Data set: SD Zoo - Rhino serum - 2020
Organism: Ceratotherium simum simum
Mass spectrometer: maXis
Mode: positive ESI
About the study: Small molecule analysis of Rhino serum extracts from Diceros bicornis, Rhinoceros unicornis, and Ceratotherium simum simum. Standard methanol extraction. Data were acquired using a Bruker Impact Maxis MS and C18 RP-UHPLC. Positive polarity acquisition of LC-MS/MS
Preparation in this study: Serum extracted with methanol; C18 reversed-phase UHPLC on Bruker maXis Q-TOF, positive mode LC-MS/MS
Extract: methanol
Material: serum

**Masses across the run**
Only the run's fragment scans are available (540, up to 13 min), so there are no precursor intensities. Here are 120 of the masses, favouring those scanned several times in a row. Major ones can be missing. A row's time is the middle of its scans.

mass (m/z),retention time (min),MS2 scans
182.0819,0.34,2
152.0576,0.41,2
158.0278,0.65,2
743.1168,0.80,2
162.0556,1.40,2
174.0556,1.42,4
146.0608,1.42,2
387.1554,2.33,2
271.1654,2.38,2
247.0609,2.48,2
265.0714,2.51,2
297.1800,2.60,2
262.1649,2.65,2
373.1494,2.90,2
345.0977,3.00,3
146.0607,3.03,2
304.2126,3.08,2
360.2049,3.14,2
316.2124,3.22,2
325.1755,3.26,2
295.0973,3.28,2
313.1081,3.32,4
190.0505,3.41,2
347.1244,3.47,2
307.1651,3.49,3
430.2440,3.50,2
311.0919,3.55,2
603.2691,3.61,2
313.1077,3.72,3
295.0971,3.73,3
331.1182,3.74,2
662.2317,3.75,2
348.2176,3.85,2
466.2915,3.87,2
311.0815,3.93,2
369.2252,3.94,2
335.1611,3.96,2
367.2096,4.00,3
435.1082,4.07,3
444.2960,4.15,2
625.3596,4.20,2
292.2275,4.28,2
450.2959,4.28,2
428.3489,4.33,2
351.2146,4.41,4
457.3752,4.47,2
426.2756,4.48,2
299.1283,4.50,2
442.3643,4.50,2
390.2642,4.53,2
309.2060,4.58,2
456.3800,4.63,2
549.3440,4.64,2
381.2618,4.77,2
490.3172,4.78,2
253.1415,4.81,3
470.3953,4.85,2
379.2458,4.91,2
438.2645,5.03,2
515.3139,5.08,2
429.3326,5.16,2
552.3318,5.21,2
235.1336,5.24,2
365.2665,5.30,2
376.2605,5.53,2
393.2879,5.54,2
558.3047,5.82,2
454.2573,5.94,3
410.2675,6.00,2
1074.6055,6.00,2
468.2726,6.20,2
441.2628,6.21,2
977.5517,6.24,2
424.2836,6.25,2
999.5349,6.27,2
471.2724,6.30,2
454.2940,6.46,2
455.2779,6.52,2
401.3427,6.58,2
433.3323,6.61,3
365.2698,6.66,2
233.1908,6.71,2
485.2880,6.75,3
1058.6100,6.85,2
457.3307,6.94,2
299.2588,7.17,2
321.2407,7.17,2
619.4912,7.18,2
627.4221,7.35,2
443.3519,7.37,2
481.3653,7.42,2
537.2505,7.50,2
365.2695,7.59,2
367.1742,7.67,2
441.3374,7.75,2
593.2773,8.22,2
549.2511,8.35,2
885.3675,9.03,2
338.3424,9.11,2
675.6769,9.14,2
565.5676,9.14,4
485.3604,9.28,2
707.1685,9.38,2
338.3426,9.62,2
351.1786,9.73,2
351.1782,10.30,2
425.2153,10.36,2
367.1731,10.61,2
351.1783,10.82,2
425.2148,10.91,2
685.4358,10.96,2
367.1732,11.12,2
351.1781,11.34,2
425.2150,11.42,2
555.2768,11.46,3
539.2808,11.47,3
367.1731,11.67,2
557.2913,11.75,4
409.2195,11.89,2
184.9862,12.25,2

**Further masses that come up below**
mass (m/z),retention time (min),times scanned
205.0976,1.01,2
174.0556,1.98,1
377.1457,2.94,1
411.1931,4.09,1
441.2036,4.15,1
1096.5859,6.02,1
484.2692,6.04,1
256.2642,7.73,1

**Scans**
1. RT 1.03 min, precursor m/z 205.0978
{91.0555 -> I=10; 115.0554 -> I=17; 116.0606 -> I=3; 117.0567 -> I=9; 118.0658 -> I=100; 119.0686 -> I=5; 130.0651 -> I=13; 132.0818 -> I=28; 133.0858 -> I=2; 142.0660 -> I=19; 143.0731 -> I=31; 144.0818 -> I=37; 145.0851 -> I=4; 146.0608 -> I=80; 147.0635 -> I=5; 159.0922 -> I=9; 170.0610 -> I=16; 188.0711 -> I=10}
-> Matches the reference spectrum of Tryptophan. Formula C11H12N2O2, ion [M+H]+, structure NC(Cc1c[nH]c2ccccc12)C(=O)O.
Peak formulas, by exact mass: m/z 188.0711 C11H10NO2+ loss of NH3; m/z 170.0610 C11H8NO+ loss of H2O + NH3; m/z 159.0922 C10H11N2+ tryptophan immonium; m/z 146.0608 C9H8NO+ loss of C2H5NO; m/z 144.0818 C10H10N+ loss of CH3NO2; m/z 143.0731 C10H9N+•; m/z 142.0660 C10H8N+ loss of CH5NO2; m/z 132.0818 C9H10N+ loss of C2H3NO2; m/z 130.0651 C9H8N+ indolylmethyl (quinolinium); m/z 118.0658 C8H8N+ loss of C3H5NO2; m/z 115.0554 C9H7+ loss of C2H6N2O2; m/z 91.0555 C7H7+

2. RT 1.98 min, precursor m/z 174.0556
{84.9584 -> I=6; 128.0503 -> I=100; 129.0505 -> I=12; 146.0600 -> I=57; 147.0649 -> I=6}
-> [M+H]+ of C10H7NO2; best candidate, uncertain: 2-quinolinecarboxylic acid, O=C(O)c1ccc2ccccc2n1.
Peak formulas, by exact mass: m/z 146.0600 C9H8NO+ loss of CO; m/z 128.0503 C9H6N+ loss of CH2O2
Ranked candidates for C10H7NO2 [M+H]+: 2-quinolinecarboxylic acid, O=C(O)c1ccc2ccccc2n1: 0.64; not listed: 0.36

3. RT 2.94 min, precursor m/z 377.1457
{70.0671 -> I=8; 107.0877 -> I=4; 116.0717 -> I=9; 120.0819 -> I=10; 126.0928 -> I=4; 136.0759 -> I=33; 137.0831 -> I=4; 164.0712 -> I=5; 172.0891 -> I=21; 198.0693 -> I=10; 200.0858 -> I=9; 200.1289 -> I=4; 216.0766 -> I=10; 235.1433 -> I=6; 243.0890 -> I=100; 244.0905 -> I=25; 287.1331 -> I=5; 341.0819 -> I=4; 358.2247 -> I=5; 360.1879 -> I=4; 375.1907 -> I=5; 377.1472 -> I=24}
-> [M+H]+ of C17H20N4O6; best candidate, uncertain: Riboflavin, Cc1cc2nc3c(=O)[nH]c(=O)nc-3n(CC(O)C(O)C(O)CO)c2cc1C. This scan alone may not settle the call.
Peak formulas, by exact mass: m/z 377.1472 precursor; m/z 216.0766 C11H10N3O2+; m/z 198.0693 C13H10O2+•; m/z 164.0712 C9H10NO2+; m/z 137.0831 C6H9N4+; m/z 136.0759 C8H10NO+; m/z 126.0928 C7H12NO+; m/z 120.0819 C8H10N+; m/z 116.0717 C5H10NO2+
Ranked candidates for C17H20N4O6 [M+H]+: Riboflavin, Cc1cc2nc3c(=O)[nH]c(=O)nc-3n(CC(O)C(O)C(O)CO)c2cc1C: 0.54; Cc1ccc2c(nc3c(=O)[nH]c(=O)nc-3n2CC(O)C(O)C(O)CO)c1C: 0.07; not listed: 0.39

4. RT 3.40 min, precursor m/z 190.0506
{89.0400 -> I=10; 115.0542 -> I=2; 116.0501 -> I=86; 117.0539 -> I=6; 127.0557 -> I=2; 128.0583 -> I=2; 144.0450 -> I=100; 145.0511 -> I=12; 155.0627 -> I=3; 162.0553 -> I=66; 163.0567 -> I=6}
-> [M+H]+ of Kynurenic acid (C10H7NO3); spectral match. O=C(O)c1cc(O)c2ccccc2n1.
Peak formulas, by exact mass: m/z 162.0553 C9H8NO2+ loss of CO; m/z 144.0450 C9H6NO+ loss of CH2O2; m/z 116.0501 C8H6N+ loss of C2H2O3; m/z 89.0400 C7H5+

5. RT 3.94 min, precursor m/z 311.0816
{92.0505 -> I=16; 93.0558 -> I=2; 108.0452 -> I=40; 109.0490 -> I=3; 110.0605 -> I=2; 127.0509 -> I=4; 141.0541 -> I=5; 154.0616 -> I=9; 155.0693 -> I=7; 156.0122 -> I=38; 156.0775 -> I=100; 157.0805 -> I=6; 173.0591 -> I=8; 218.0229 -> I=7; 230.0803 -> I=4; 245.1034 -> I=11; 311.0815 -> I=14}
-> [M+H]+ of C12H14N4O4S, probably Sulfadimethoxine, COc1cc(NS(=O)(=O)c2ccc(N)cc2)nc(OC)n1.
Peak formulas, by exact mass: m/z 311.0815 precursor; m/z 245.1034 C12H13N4O2+ loss of H2O2S; m/z 218.0229 C6H8N3O4S+ loss of C6H7N; m/z 156.0775 C6H10N3O2+; m/z 156.0122 C6H6NO2S+; m/z 154.0616 C6H8N3O2+; m/z 108.0452 C6H6NO+; m/z 92.0505 C6H6N+
Ranked candidates for C12H14N4O4S [M+H]+: Sulfadimethoxine, COc1cc(NS(=O)(=O)c2ccc(N)cc2)nc(OC)n1: 0.79; sulphamoprine, COc1cc(OC)nc(NS(=O)(=O)c2ccc(N)cc2)n1: 0.09; Sulfadoxine, COc1ncnc(NS(=O)(=O)c2ccc(N)cc2)c1OC: 0.05; not listed: 0.07

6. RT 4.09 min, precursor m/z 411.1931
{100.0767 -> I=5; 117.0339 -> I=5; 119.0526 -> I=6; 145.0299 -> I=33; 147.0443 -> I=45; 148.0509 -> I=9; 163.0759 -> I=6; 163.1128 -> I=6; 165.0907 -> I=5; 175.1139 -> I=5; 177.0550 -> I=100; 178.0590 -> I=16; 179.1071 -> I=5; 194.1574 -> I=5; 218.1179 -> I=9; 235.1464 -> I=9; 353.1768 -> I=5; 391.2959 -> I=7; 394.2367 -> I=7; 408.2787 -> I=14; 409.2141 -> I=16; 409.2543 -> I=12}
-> [M+H]+ of C23H26N2O5, probably COc1cc(C=CC(=O)NCCCCNC(=O)C=Cc2ccc(O)cc2)ccc1O. Likely class: Cinnamic acids and derivatives.
Peak formulas, by exact mass: m/z 353.1768 C22H25O4+ loss of CH2N2O; m/z 235.1464 C13H19N2O2+; m/z 218.1179 C13H16NO2+; m/z 179.1071 C11H15O2+; m/z 177.0550 C10H9O3+ feruloyl acylium; m/z 175.1139 C12H15O+; m/z 165.0907 C10H13O2+; m/z 163.1128 C11H15O+; m/z 163.0759 C10H11O2+; m/z 147.0443 C9H7O2+ coumaroyl acylium; m/z 145.0299 C9H5O2+; m/z 117.0339 C8H5O+; m/z 100.0767 C5H10NO+
Ranked candidates for C23H26N2O5 [M+H]+: COc1cc(C=CC(=O)NCCCCNC(=O)C=Cc2ccc(O)cc2)ccc1O: 0.73; not listed: 0.27

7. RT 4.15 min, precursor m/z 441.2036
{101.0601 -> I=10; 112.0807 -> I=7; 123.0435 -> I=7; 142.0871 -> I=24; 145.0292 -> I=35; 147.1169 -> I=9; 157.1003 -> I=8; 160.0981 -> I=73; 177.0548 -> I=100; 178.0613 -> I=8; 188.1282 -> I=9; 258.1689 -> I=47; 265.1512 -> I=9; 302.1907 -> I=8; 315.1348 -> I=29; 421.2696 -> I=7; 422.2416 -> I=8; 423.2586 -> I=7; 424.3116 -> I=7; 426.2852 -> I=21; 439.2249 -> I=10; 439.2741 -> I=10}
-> Tentatively Diferuloyl putrescine, COc1cc(C=CC(=O)NCCCCNC(=O)C=Cc2ccc(O)c(OC)c2)ccc1O or a related isomer (C24H28N2O6, [M+H]+).
Peak formulas, by exact mass: m/z 315.1348 C17H19N2O4+; m/z 302.1907 C22H24N+; m/z 188.1282 C9H18NO3+; m/z 177.0548 C10H9O3+; m/z 160.0981 C7H14NO3+; m/z 147.1169 C11H15+; m/z 145.0292 C9H5O2+; m/z 142.0871 C7H12NO2+; m/z 101.0601 C5H9O2+
Ranked candidates for C24H28N2O6 [M+H]+: Diferuloyl putrescine, COc1cc(C=CC(=O)NCCCCNC(=O)C=Cc2ccc(O)c(OC)c2)ccc1O: 0.41; not listed: 0.59

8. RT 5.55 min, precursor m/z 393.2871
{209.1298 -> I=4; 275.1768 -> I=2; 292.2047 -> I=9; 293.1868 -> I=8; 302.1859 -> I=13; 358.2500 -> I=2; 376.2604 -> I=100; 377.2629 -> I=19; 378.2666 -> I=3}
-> [M+NH4]+ of C21H33N3O3; best candidate, uncertain: CC(C)(C)C(=O)Nc1cc(NC(=O)C(C)(C)C)cc(NC(=O)C(C)(C)C)c1.
Peak formulas, by exact mass: m/z 376.2604 C21H34N3O3+ loss of NH3; m/z 293.1868 C16H25N2O3+; m/z 292.2047 C16H26N3O2+; m/z 209.1298 C11H17N2O2+
Ranked candidates for C21H33N3O3 [M+NH4]+: CC(C)(C)C(=O)Nc1cc(NC(=O)C(C)(C)C)cc(NC(=O)C(C)(C)C)c1: 0.67; N-[3,5-bis(2-methylbutanoylamino)phenyl]-2-methylbutanamide, CCC(C)C(=O)Nc1cc(NC(=O)C(C)CC)cc(NC(=O)C(C)CC)c1: 0.05; not listed: 0.28

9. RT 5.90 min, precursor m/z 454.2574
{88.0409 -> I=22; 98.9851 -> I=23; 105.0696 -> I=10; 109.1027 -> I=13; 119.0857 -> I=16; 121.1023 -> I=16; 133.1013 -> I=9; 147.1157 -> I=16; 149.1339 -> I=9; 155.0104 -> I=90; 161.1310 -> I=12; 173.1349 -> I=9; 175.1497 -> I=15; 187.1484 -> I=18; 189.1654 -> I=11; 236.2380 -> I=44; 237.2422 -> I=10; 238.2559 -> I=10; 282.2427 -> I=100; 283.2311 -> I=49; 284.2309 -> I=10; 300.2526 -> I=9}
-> Tentatively the lipid LPS O-14:1 (C20H40NO8P, [M+H]+).
Peak formulas, by exact mass: m/z 282.2427 C17H32NO2+; m/z 236.2380 C16H30N+; m/z 189.1654 C14H21+; m/z 187.1484 C14H19+; m/z 175.1497 C13H19+; m/z 155.0104 C3H8O5P+; m/z 149.1339 C11H17+; m/z 133.1013 C10H13+; m/z 121.1023 C9H13+; m/z 119.0857 C9H11+; m/z 109.1027 C8H13+; m/z 105.0696 C8H9+; m/z 98.9851 H4O4P+

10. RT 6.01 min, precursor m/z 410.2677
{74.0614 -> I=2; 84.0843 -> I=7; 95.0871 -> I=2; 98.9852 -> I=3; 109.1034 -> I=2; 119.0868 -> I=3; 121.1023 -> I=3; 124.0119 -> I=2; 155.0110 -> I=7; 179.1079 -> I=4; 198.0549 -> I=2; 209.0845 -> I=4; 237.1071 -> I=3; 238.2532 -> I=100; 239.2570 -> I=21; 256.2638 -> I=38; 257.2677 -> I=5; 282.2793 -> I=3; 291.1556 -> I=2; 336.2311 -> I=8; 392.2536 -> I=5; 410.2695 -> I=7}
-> [M+H]+ of LPE O-14:1, C19H40NO6P.
Peak formulas, by exact mass: m/z 410.2695 precursor; m/z 336.2311 C16H35NO4P+ loss of C3H6O2; m/z 256.2638 C16H34NO+; m/z 238.2532 C16H32N+; m/z 179.1079 C11H15O2+; m/z 155.0110 C3H8O5P+

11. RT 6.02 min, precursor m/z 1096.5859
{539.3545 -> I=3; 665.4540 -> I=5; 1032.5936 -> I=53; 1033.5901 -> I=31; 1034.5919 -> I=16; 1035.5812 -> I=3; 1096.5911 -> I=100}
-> Tentatively CCC(C)C1N=C(O)C(CC(C)C)N=C(O)C(CC[S+](C)[O-])N=C(O)C(C(C)CC)N=C(O)C(C(C)C)N=C(O)C(Cc2ccccc2)N=C(O)C(Cc2ccccc2)N=C(O)C2CCCN2C(=O)C2CCCN2C1=O or a related isomer (C56H83N9O10S, [M+Na]+). Likely class: Carboxylic acids and derivatives.
Ranked candidates for C56H83N9O10S [M+Na]+: CCC(C)C1N=C(O)C(CC(C)C)N=C(O)C(CC[S+](C)[O-])N=C(O)C(C(C)CC)N=C(O)C(C(C)C)N=C(O)C(Cc2ccccc2)N=C(O)C(Cc2ccccc2)N=C(O)C2CCCN2C(=O)C2CCCN2C1=O: 0.26; Cyclolinopeptide C, CCC(C)C1NC(=O)C(CC[S+](C)[O-])NC(=O)C(C(C)CC)NC(=O)C(C(C)C)NC(=O)C(Cc2ccccc2)NC(=O)C(Cc2ccccc2)NC(=O)C2CCCN2C(=O)C2CCCN2C(=O)C(C(C)CC)NC1=O: 0.14; not listed: 0.60

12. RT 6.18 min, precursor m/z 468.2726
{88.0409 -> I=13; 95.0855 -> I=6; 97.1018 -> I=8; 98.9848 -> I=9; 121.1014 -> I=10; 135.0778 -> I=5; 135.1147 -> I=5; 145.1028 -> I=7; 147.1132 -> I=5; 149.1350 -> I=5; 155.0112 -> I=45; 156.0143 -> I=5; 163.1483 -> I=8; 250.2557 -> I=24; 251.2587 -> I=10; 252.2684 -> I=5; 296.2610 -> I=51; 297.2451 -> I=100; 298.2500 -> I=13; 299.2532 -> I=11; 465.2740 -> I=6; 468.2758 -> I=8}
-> Tentatively the lipid LPS O-15:1 (C21H42NO8P, [M+H]+).
Peak formulas, by exact mass: m/z 468.2758 precursor; m/z 297.2451 C18H33O3+; m/z 296.2610 C18H34NO2+; m/z 252.2684 C17H34N+; m/z 250.2557 C17H32N+; m/z 163.1483 C12H19+; m/z 155.0112 C3H8O5P+; m/z 145.1028 C11H13+; m/z 121.1014 C9H13+; m/z 98.9848 H4O4P+; m/z 97.1018 C7H13+; m/z 95.0855 C7H11+; m/z 88.0409 C3H6NO2+

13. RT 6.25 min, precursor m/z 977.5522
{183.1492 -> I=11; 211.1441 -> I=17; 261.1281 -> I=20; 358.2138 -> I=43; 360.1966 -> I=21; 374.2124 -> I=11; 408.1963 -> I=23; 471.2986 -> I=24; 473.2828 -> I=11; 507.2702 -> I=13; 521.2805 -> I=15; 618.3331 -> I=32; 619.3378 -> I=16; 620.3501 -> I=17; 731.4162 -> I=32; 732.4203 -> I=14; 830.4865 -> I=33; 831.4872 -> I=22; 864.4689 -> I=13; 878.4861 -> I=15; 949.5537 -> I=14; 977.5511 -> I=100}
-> Tentatively Cyclolinopeptide E, CCC(C)C1NC(=O)C(Cc2ccccc2)NC(=O)C(C(C)CC)NC(=O)C2CCCN2C(=O)C(Cc2ccccc2)NC(=O)C(C(C)C)NC(=O)C(C(C)CC)NC(=O)C(CC[S+](C)[O-])NC1=O or a related isomer (C51H76N8O9S, [M+H]+).
Peak formulas, by exact mass: m/z 977.5511 precursor; m/z 878.4861 C46H68N7O8S+ loss of C5H9NO; m/z 864.4689 C45H66N7O8S+; m/z 183.1492 C10H19N2O+

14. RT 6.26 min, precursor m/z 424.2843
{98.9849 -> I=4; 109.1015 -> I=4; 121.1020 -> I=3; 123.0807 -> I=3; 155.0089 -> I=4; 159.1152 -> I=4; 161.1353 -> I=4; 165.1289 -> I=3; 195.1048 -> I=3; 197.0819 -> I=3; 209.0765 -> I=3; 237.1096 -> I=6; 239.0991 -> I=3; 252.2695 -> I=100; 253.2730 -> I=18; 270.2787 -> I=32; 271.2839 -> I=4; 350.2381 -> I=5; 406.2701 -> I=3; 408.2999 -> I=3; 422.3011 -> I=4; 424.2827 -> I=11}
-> Likely the lipid LPE O-15:1 (C20H42NO6P, [M+H]+).
Peak formulas, by exact mass: m/z 424.2827 precursor; m/z 270.2787 C17H36NO+; m/z 252.2695 C17H34N+; m/z 98.9849 H4O4P+

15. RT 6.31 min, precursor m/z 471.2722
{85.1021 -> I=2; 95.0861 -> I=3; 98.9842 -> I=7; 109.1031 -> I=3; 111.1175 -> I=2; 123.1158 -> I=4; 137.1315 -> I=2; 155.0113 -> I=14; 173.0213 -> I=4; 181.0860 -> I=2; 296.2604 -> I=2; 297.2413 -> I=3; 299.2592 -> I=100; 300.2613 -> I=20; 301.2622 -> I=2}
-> [M+H]+ of LPG 15:0, C21H43O9P.
Peak formulas, by exact mass: m/z 299.2592 C18H35O3+; m/z 173.0213 C3H10O6P+; m/z 155.0113 C3H8O5P+; m/z 98.9842 H4O4P+

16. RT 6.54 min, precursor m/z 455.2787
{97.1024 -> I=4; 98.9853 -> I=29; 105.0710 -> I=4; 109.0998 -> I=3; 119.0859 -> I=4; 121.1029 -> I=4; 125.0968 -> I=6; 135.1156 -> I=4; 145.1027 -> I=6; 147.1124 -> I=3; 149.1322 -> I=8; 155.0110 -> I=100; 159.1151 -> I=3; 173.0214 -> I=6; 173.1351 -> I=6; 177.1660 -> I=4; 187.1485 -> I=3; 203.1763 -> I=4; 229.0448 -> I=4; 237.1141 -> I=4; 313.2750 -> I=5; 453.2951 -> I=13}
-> Tentatively the lipid LPG O-15:1 (C21H43O8P, [M+H]+).
Peak formulas, by exact mass: m/z 313.2750 C19H37O3+; m/z 237.1141 C13H17O4+; m/z 173.0214 C3H10O6P+; m/z 155.0110 C3H8O5P+; m/z 149.1322 C11H17+; m/z 145.1027 C11H13+; m/z 125.0968 C8H13O+; m/z 121.1029 C9H13+; m/z 105.0710 C8H9+; m/z 98.9853 H4O4P+; m/z 97.1024 C7H13+

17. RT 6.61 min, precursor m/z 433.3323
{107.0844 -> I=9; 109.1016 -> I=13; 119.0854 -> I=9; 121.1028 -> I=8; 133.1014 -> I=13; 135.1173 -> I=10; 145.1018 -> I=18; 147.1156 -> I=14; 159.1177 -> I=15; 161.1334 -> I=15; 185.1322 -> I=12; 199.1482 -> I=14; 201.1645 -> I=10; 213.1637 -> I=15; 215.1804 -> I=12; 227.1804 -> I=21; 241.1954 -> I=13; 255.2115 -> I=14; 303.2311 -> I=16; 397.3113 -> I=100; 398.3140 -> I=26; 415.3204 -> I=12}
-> trihydroxycholestanoic acid, C27H46O5, [M+H-H2O]+, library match (level 2). SMILES CC12C(O)CC3C(C(O)CC4CC(O)CCC43C)C1CCC2C(C)CCCC(C)C(=O)O.
Peak formulas, by exact mass: m/z 415.3204 C27H43O3+ loss of H2O; m/z 397.3113 C27H41O2+ loss of 2 H2O; m/z 255.2115 C19H27+; m/z 241.1954 C18H25+; m/z 227.1804 C17H23+; m/z 215.1804 C16H23+; m/z 213.1637 C16H21+; m/z 201.1645 C15H21+; m/z 199.1482 C15H19+; m/z 185.1322 C14H17+; m/z 161.1334 C12H17+; m/z 159.1177 C12H15+; m/z 145.1018 C11H13+; m/z 135.1173 C10H15+; m/z 133.1014 C10H13+; m/z 121.1028 C9H13+; m/z 119.0854 C9H11+; m/z 109.1016 C8H13+

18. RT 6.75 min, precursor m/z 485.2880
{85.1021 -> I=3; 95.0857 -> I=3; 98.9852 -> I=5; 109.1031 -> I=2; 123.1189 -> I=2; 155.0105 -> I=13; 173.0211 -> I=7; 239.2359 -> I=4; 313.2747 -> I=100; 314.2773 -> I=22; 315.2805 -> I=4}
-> LPG 16:0, C22H45O9P, [M+H]+ (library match).
Peak formulas, by exact mass: m/z 313.2747 C19H37O3+; m/z 173.0211 C3H10O6P+; m/z 155.0105 C3H8O5P+

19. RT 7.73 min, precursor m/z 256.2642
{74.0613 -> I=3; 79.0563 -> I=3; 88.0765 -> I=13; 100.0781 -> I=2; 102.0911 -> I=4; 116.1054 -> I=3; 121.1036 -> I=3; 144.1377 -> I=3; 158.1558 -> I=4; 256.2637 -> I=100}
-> Tentatively Palmitamide, CCCCCCCCCCCCCCCC(N)=O or a related isomer (C16H33NO, [M+H]+).
Peak formulas, by exact mass: m/z 256.2637 precursor; m/z 158.1558 C9H20NO+ loss of C7H14; m/z 102.0911 C5H12NO+; m/z 88.0765 C4H10NO+; m/z 74.0613 C3H8NO+
Ranked candidates for C16H33NO [M+H]+: Palmitamide, CCCCCCCCCCCCCCCC(N)=O: 0.47; N-methylpentadecanamide, CCCCCCCCCCCCCCC(=O)NC: 0.05; not listed: 0.48

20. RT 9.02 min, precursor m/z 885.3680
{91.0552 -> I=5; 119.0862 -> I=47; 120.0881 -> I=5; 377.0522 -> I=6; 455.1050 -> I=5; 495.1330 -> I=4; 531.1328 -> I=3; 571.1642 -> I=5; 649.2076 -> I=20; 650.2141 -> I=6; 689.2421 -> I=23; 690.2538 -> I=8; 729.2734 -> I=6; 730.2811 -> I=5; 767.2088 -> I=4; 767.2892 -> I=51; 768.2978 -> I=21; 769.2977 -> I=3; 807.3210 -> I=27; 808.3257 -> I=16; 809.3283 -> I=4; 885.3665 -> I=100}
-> [M+H]+ of C53H58O8P2; best candidate, uncertain: CC(C)(c1ccccc1)c1ccc(OP2(=O)OCC3(CO2)COP(=O)(Oc2ccc(C(C)(C)c4ccccc4)cc2C(C)(C)c2ccccc2)OC3)c(C(C)(C)c2ccccc2)c1.
Peak formulas, by exact mass: m/z 885.3665 precursor; m/z 807.3210 C47H53O8P2+ loss of C6H6; m/z 730.2811 C41H48O8P2+•; m/z 729.2734 C41H47O8P2+; m/z 689.2421 C38H43O8P2+; m/z 649.2076 C42H35O3P2+; m/z 119.0862 C9H11+; m/z 91.0552 C7H7+
Ranked candidates for C53H58O8P2 [M+H]+: CC(C)(c1ccccc1)c1ccc(OP2(=O)OCC3(CO2)COP(=O)(Oc2ccc(C(C)(C)c4ccccc4)cc2C(C)(C)c2ccccc2)OC3)c(C(C)(C)c2ccccc2)c1: 0.55; not listed: 0.45

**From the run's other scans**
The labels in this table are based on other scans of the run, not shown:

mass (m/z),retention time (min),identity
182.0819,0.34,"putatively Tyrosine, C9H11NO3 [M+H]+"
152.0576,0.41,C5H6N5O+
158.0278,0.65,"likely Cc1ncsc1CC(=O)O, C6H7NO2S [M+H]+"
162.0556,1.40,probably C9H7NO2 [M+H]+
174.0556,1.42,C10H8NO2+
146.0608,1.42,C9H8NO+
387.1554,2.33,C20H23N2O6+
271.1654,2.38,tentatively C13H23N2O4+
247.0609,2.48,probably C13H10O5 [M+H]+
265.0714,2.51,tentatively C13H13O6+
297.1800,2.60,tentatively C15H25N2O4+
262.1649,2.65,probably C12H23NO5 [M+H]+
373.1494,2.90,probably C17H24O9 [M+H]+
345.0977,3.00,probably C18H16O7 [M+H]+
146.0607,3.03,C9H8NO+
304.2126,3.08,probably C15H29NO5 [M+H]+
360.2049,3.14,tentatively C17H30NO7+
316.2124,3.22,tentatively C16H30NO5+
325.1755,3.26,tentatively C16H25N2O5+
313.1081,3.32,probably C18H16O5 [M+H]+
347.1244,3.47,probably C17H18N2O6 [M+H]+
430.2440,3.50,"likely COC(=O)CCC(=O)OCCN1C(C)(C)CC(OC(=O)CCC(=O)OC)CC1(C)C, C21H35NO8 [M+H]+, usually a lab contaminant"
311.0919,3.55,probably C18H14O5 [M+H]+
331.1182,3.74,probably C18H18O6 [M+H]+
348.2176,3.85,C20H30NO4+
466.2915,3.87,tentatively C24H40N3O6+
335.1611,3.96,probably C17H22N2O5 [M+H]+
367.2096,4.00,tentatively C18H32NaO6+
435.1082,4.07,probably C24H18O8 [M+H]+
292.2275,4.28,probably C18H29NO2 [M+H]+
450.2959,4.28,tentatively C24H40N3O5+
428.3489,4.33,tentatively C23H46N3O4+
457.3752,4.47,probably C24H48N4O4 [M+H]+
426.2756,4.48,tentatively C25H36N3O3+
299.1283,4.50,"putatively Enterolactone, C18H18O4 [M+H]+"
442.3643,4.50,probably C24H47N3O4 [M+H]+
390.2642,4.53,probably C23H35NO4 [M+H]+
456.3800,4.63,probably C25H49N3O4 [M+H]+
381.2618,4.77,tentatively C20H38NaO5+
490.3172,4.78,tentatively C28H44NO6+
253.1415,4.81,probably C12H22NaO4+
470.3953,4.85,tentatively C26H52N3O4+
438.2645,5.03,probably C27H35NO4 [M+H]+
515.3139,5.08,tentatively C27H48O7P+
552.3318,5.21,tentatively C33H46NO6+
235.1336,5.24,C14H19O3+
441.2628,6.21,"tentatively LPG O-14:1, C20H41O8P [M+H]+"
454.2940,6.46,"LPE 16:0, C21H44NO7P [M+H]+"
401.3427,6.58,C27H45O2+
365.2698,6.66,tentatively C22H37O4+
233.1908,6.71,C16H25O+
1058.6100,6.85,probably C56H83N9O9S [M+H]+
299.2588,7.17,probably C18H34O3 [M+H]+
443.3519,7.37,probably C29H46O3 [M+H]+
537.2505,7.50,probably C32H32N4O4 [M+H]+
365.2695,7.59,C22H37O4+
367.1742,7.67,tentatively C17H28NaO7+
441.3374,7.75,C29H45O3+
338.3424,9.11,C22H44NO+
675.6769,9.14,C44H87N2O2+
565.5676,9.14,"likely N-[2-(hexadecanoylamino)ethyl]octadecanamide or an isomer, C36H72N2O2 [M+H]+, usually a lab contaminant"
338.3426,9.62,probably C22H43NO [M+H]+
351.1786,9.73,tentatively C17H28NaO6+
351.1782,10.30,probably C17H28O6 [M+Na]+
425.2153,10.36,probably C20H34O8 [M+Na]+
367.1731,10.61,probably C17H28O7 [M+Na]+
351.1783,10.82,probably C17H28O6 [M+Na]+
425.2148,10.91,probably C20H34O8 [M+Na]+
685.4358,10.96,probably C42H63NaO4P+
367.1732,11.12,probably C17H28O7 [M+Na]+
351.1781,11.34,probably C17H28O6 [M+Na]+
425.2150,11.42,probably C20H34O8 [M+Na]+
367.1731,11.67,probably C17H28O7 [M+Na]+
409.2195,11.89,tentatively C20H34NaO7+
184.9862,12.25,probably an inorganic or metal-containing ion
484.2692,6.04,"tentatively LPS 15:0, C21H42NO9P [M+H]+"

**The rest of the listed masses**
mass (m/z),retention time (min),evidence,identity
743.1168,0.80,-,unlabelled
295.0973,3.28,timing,probably [M+H-H2O]+ of the molecule that gives 313.1081 (C18H16O5)
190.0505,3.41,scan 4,"putatively Kynurenic acid, C10H7NO3 [M+H]+"
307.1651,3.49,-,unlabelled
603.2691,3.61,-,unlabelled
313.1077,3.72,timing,probably [M+H-H2O]+ of the molecule that gives 331.1182 (C18H18O6)
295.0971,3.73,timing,probably [M+H-2H2O]+ of the molecule that gives 331.1182 (C18H18O6)
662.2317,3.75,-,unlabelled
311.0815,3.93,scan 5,"likely Sulfadimethoxine, C12H14N4O4S [M+H]+, often an added standard"
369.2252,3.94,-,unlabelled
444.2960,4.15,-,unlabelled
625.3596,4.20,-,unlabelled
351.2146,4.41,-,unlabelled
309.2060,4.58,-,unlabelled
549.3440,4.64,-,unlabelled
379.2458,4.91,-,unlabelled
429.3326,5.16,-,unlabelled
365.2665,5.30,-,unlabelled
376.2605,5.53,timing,"probably [M+H]+ of the molecule that gives 393.2879 (C21H33N3O3), usually a lab contaminant"
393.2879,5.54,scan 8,"tentatively CC(C)(C)C(=O)Nc1cc(NC(=O)C(C)(C)C)cc(NC(=O)C(C)(C)C)c1, C21H33N3O3 [M+NH4]+, usually a lab contaminant"
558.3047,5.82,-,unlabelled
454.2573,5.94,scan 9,"tentatively LPS O-14:1, C20H40NO8P [M+H]+"
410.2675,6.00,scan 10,"LPE O-14:1, C19H40NO6P [M+H]+"
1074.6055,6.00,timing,probably [M+H]+ of the molecule that gives 1096.5859 (C56H83N9O10S)
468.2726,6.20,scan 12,"tentatively LPS O-15:1, C21H42NO8P [M+H]+"
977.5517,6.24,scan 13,"tentatively Cyclolinopeptide E or an isomer, C51H76N8O9S [M+H]+"
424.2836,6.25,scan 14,"likely LPE O-15:1, C20H42NO6P [M+H]+"
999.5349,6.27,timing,probably [M+Na]+ of the molecule that gives 977.5517 (tentatively Cyclolinopeptide E or an isomer)
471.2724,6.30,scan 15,"LPG 15:0, C21H43O9P [M+H]+"
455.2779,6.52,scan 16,"tentatively LPG O-15:1, C21H43O8P [M+H]+"
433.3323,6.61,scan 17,"putatively trihydroxycholestanoic acid, C27H46O5 [M+H-H2O]+"
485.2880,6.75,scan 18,"putatively LPG 16:0, C22H45O9P [M+H]+"
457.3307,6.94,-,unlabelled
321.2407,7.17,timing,probably [M+Na]+ of the molecule that gives 299.2588 (C18H34O3)
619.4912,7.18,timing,probably [2M+Na]+ of the molecule that gives 299.2588 (C18H34O3)
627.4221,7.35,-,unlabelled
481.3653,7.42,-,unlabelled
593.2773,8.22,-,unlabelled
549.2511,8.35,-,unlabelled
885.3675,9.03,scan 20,"tentatively CC(C)(c1ccccc1)c1ccc(OP2(=O)OCC3(CO2)COP(=O)(Oc2ccc(C(C)(C)c4ccccc4)cc2C(C)(C)c2ccccc2)OC3)c(C(C)(C)c2ccccc2)c1, C53H58O8P2 [M+H]+, usually a lab contaminant"
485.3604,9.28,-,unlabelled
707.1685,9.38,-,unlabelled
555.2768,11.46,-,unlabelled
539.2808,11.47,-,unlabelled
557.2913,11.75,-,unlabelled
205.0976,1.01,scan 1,"putatively Tryptophan, C11H12N2O2 [M+H]+"
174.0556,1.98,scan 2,"tentatively 2-quinolinecarboxylic acid, C10H7NO2 [M+H]+"
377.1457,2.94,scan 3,"tentatively Riboflavin, C17H20N4O6 [M+H]+"
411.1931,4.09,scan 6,"likely COc1cc(C=CC(=O)NCCCCNC(=O)C=Cc2ccc(O)cc2)ccc1O, C23H26N2O5 [M+H]+"
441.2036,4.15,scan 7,"tentatively Diferuloyl putrescine or an isomer, C24H28N2O6 [M+H]+"
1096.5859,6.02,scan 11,"tentatively CCC(C)C1N=C(O)C(CC(C)C)N=C(O)C(CC[S+](C)[O-])N=C(O)C(C(C)CC)N=C(O)C(C(C)C)N=C(O)C(Cc2ccccc2)N=C(O)C(Cc2ccccc2)N=C(O)C2CCCN2C(=O)C2CCCN2C1=O or an isomer, C56H83N9O10S [M+Na]+"
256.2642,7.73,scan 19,"tentatively Palmitamide or an isomer, C16H33NO [M+H]+, usually a lab contaminant"

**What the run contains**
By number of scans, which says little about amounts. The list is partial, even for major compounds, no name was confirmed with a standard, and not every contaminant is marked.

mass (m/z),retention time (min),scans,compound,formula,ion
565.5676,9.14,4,"likely N-[2-(hexadecanoylamino)ethyl]octadecanamide or an isomer, usually a lab contaminant",C36H72N2O2,[M+H]+
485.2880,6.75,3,putatively LPG 16:0,C22H45O9P,[M+H]+
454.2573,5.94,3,tentatively LPS O-14:1,C20H40NO8P,[M+H]+
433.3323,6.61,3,putatively trihydroxycholestanoic acid,C27H46O5,[M+H-H2O]+
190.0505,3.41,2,putatively Kynurenic acid,C10H7NO3,[M+H]+
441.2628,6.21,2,tentatively LPG O-14:1,C20H41O8P,[M+H]+
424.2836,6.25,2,likely LPE O-15:1,C20H42NO6P,[M+H]+
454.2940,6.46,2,LPE 16:0,C21H44NO7P,[M+H]+
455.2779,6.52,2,tentatively LPG O-15:1,C21H43O8P,[M+H]+
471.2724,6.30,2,LPG 15:0,C21H43O9P,[M+H]+
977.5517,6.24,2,tentatively Cyclolinopeptide E or an isomer,C51H76N8O9S,[M+H]+
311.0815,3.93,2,"likely Sulfadimethoxine, often an added standard",C12H14N4O4S,[M+H]+
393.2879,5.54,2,"tentatively CC(C)(C)C(=O)Nc1cc(NC(=O)C(C)(C)C)cc(NC(=O)C(C)(C)C)c1, usually a lab contaminant",C21H33N3O3,[M+NH4]+
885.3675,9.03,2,"tentatively CC(C)(c1ccccc1)c1ccc(OP2(=O)OCC3(CO2)COP(=O)(Oc2ccc(C(C)(C)c4ccccc4)cc2C(C)(C)c2ccccc2)OC3)c(C(C)(C)c2ccccc2)c1, usually a lab contaminant",C53H58O8P2,[M+H]+
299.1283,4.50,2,putatively Enterolactone,C18H18O4,[M+H]+
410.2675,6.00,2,LPE O-14:1,C19H40NO6P,[M+H]+
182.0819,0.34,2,putatively Tyrosine,C9H11NO3,[M+H]+
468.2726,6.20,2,tentatively LPS O-15:1,C21H42NO8P,[M+H]+
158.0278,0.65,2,likely Cc1ncsc1CC(=O)O,C6H7NO2S,[M+H]+
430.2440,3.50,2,"likely COC(=O)CCC(=O)OCCN1C(C)(C)CC(OC(=O)CCC(=O)OC)CC1(C)C, usually a lab contaminant",C21H35NO8,[M+H]+
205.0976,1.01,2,putatively Tryptophan,C11H12N2O2,[M+H]+
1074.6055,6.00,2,tentatively CCC(C)C1N=C(O)C(CC(C)C)N=C(O)C(CC[S+](C)[O-])N=C(O)C(C(C)CC)N=C(O)C(C(C)C)N=C(O)C(Cc2ccccc2)N=C(O)C(Cc2ccccc2)N=C(O)C2CCCN2C(=O)C2CCCN2C1=O or an isomer,C56H83N9O10S,probably [M+H]+
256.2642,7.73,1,"tentatively Palmitamide or an isomer, usually a lab contaminant",C16H33NO,[M+H]+
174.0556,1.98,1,tentatively 2-quinolinecarboxylic acid,C10H7NO2,[M+H]+
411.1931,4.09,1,likely COc1cc(C=CC(=O)NCCCCNC(=O)C=Cc2ccc(O)cc2)ccc1O,C23H26N2O5,[M+H]+
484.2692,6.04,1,tentatively LPS 15:0,C21H42NO9P,[M+H]+
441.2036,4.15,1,tentatively Diferuloyl putrescine or an isomer,C24H28N2O6,[M+H]+
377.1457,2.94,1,tentatively Riboflavin,C17H20N4O6,[M+H]+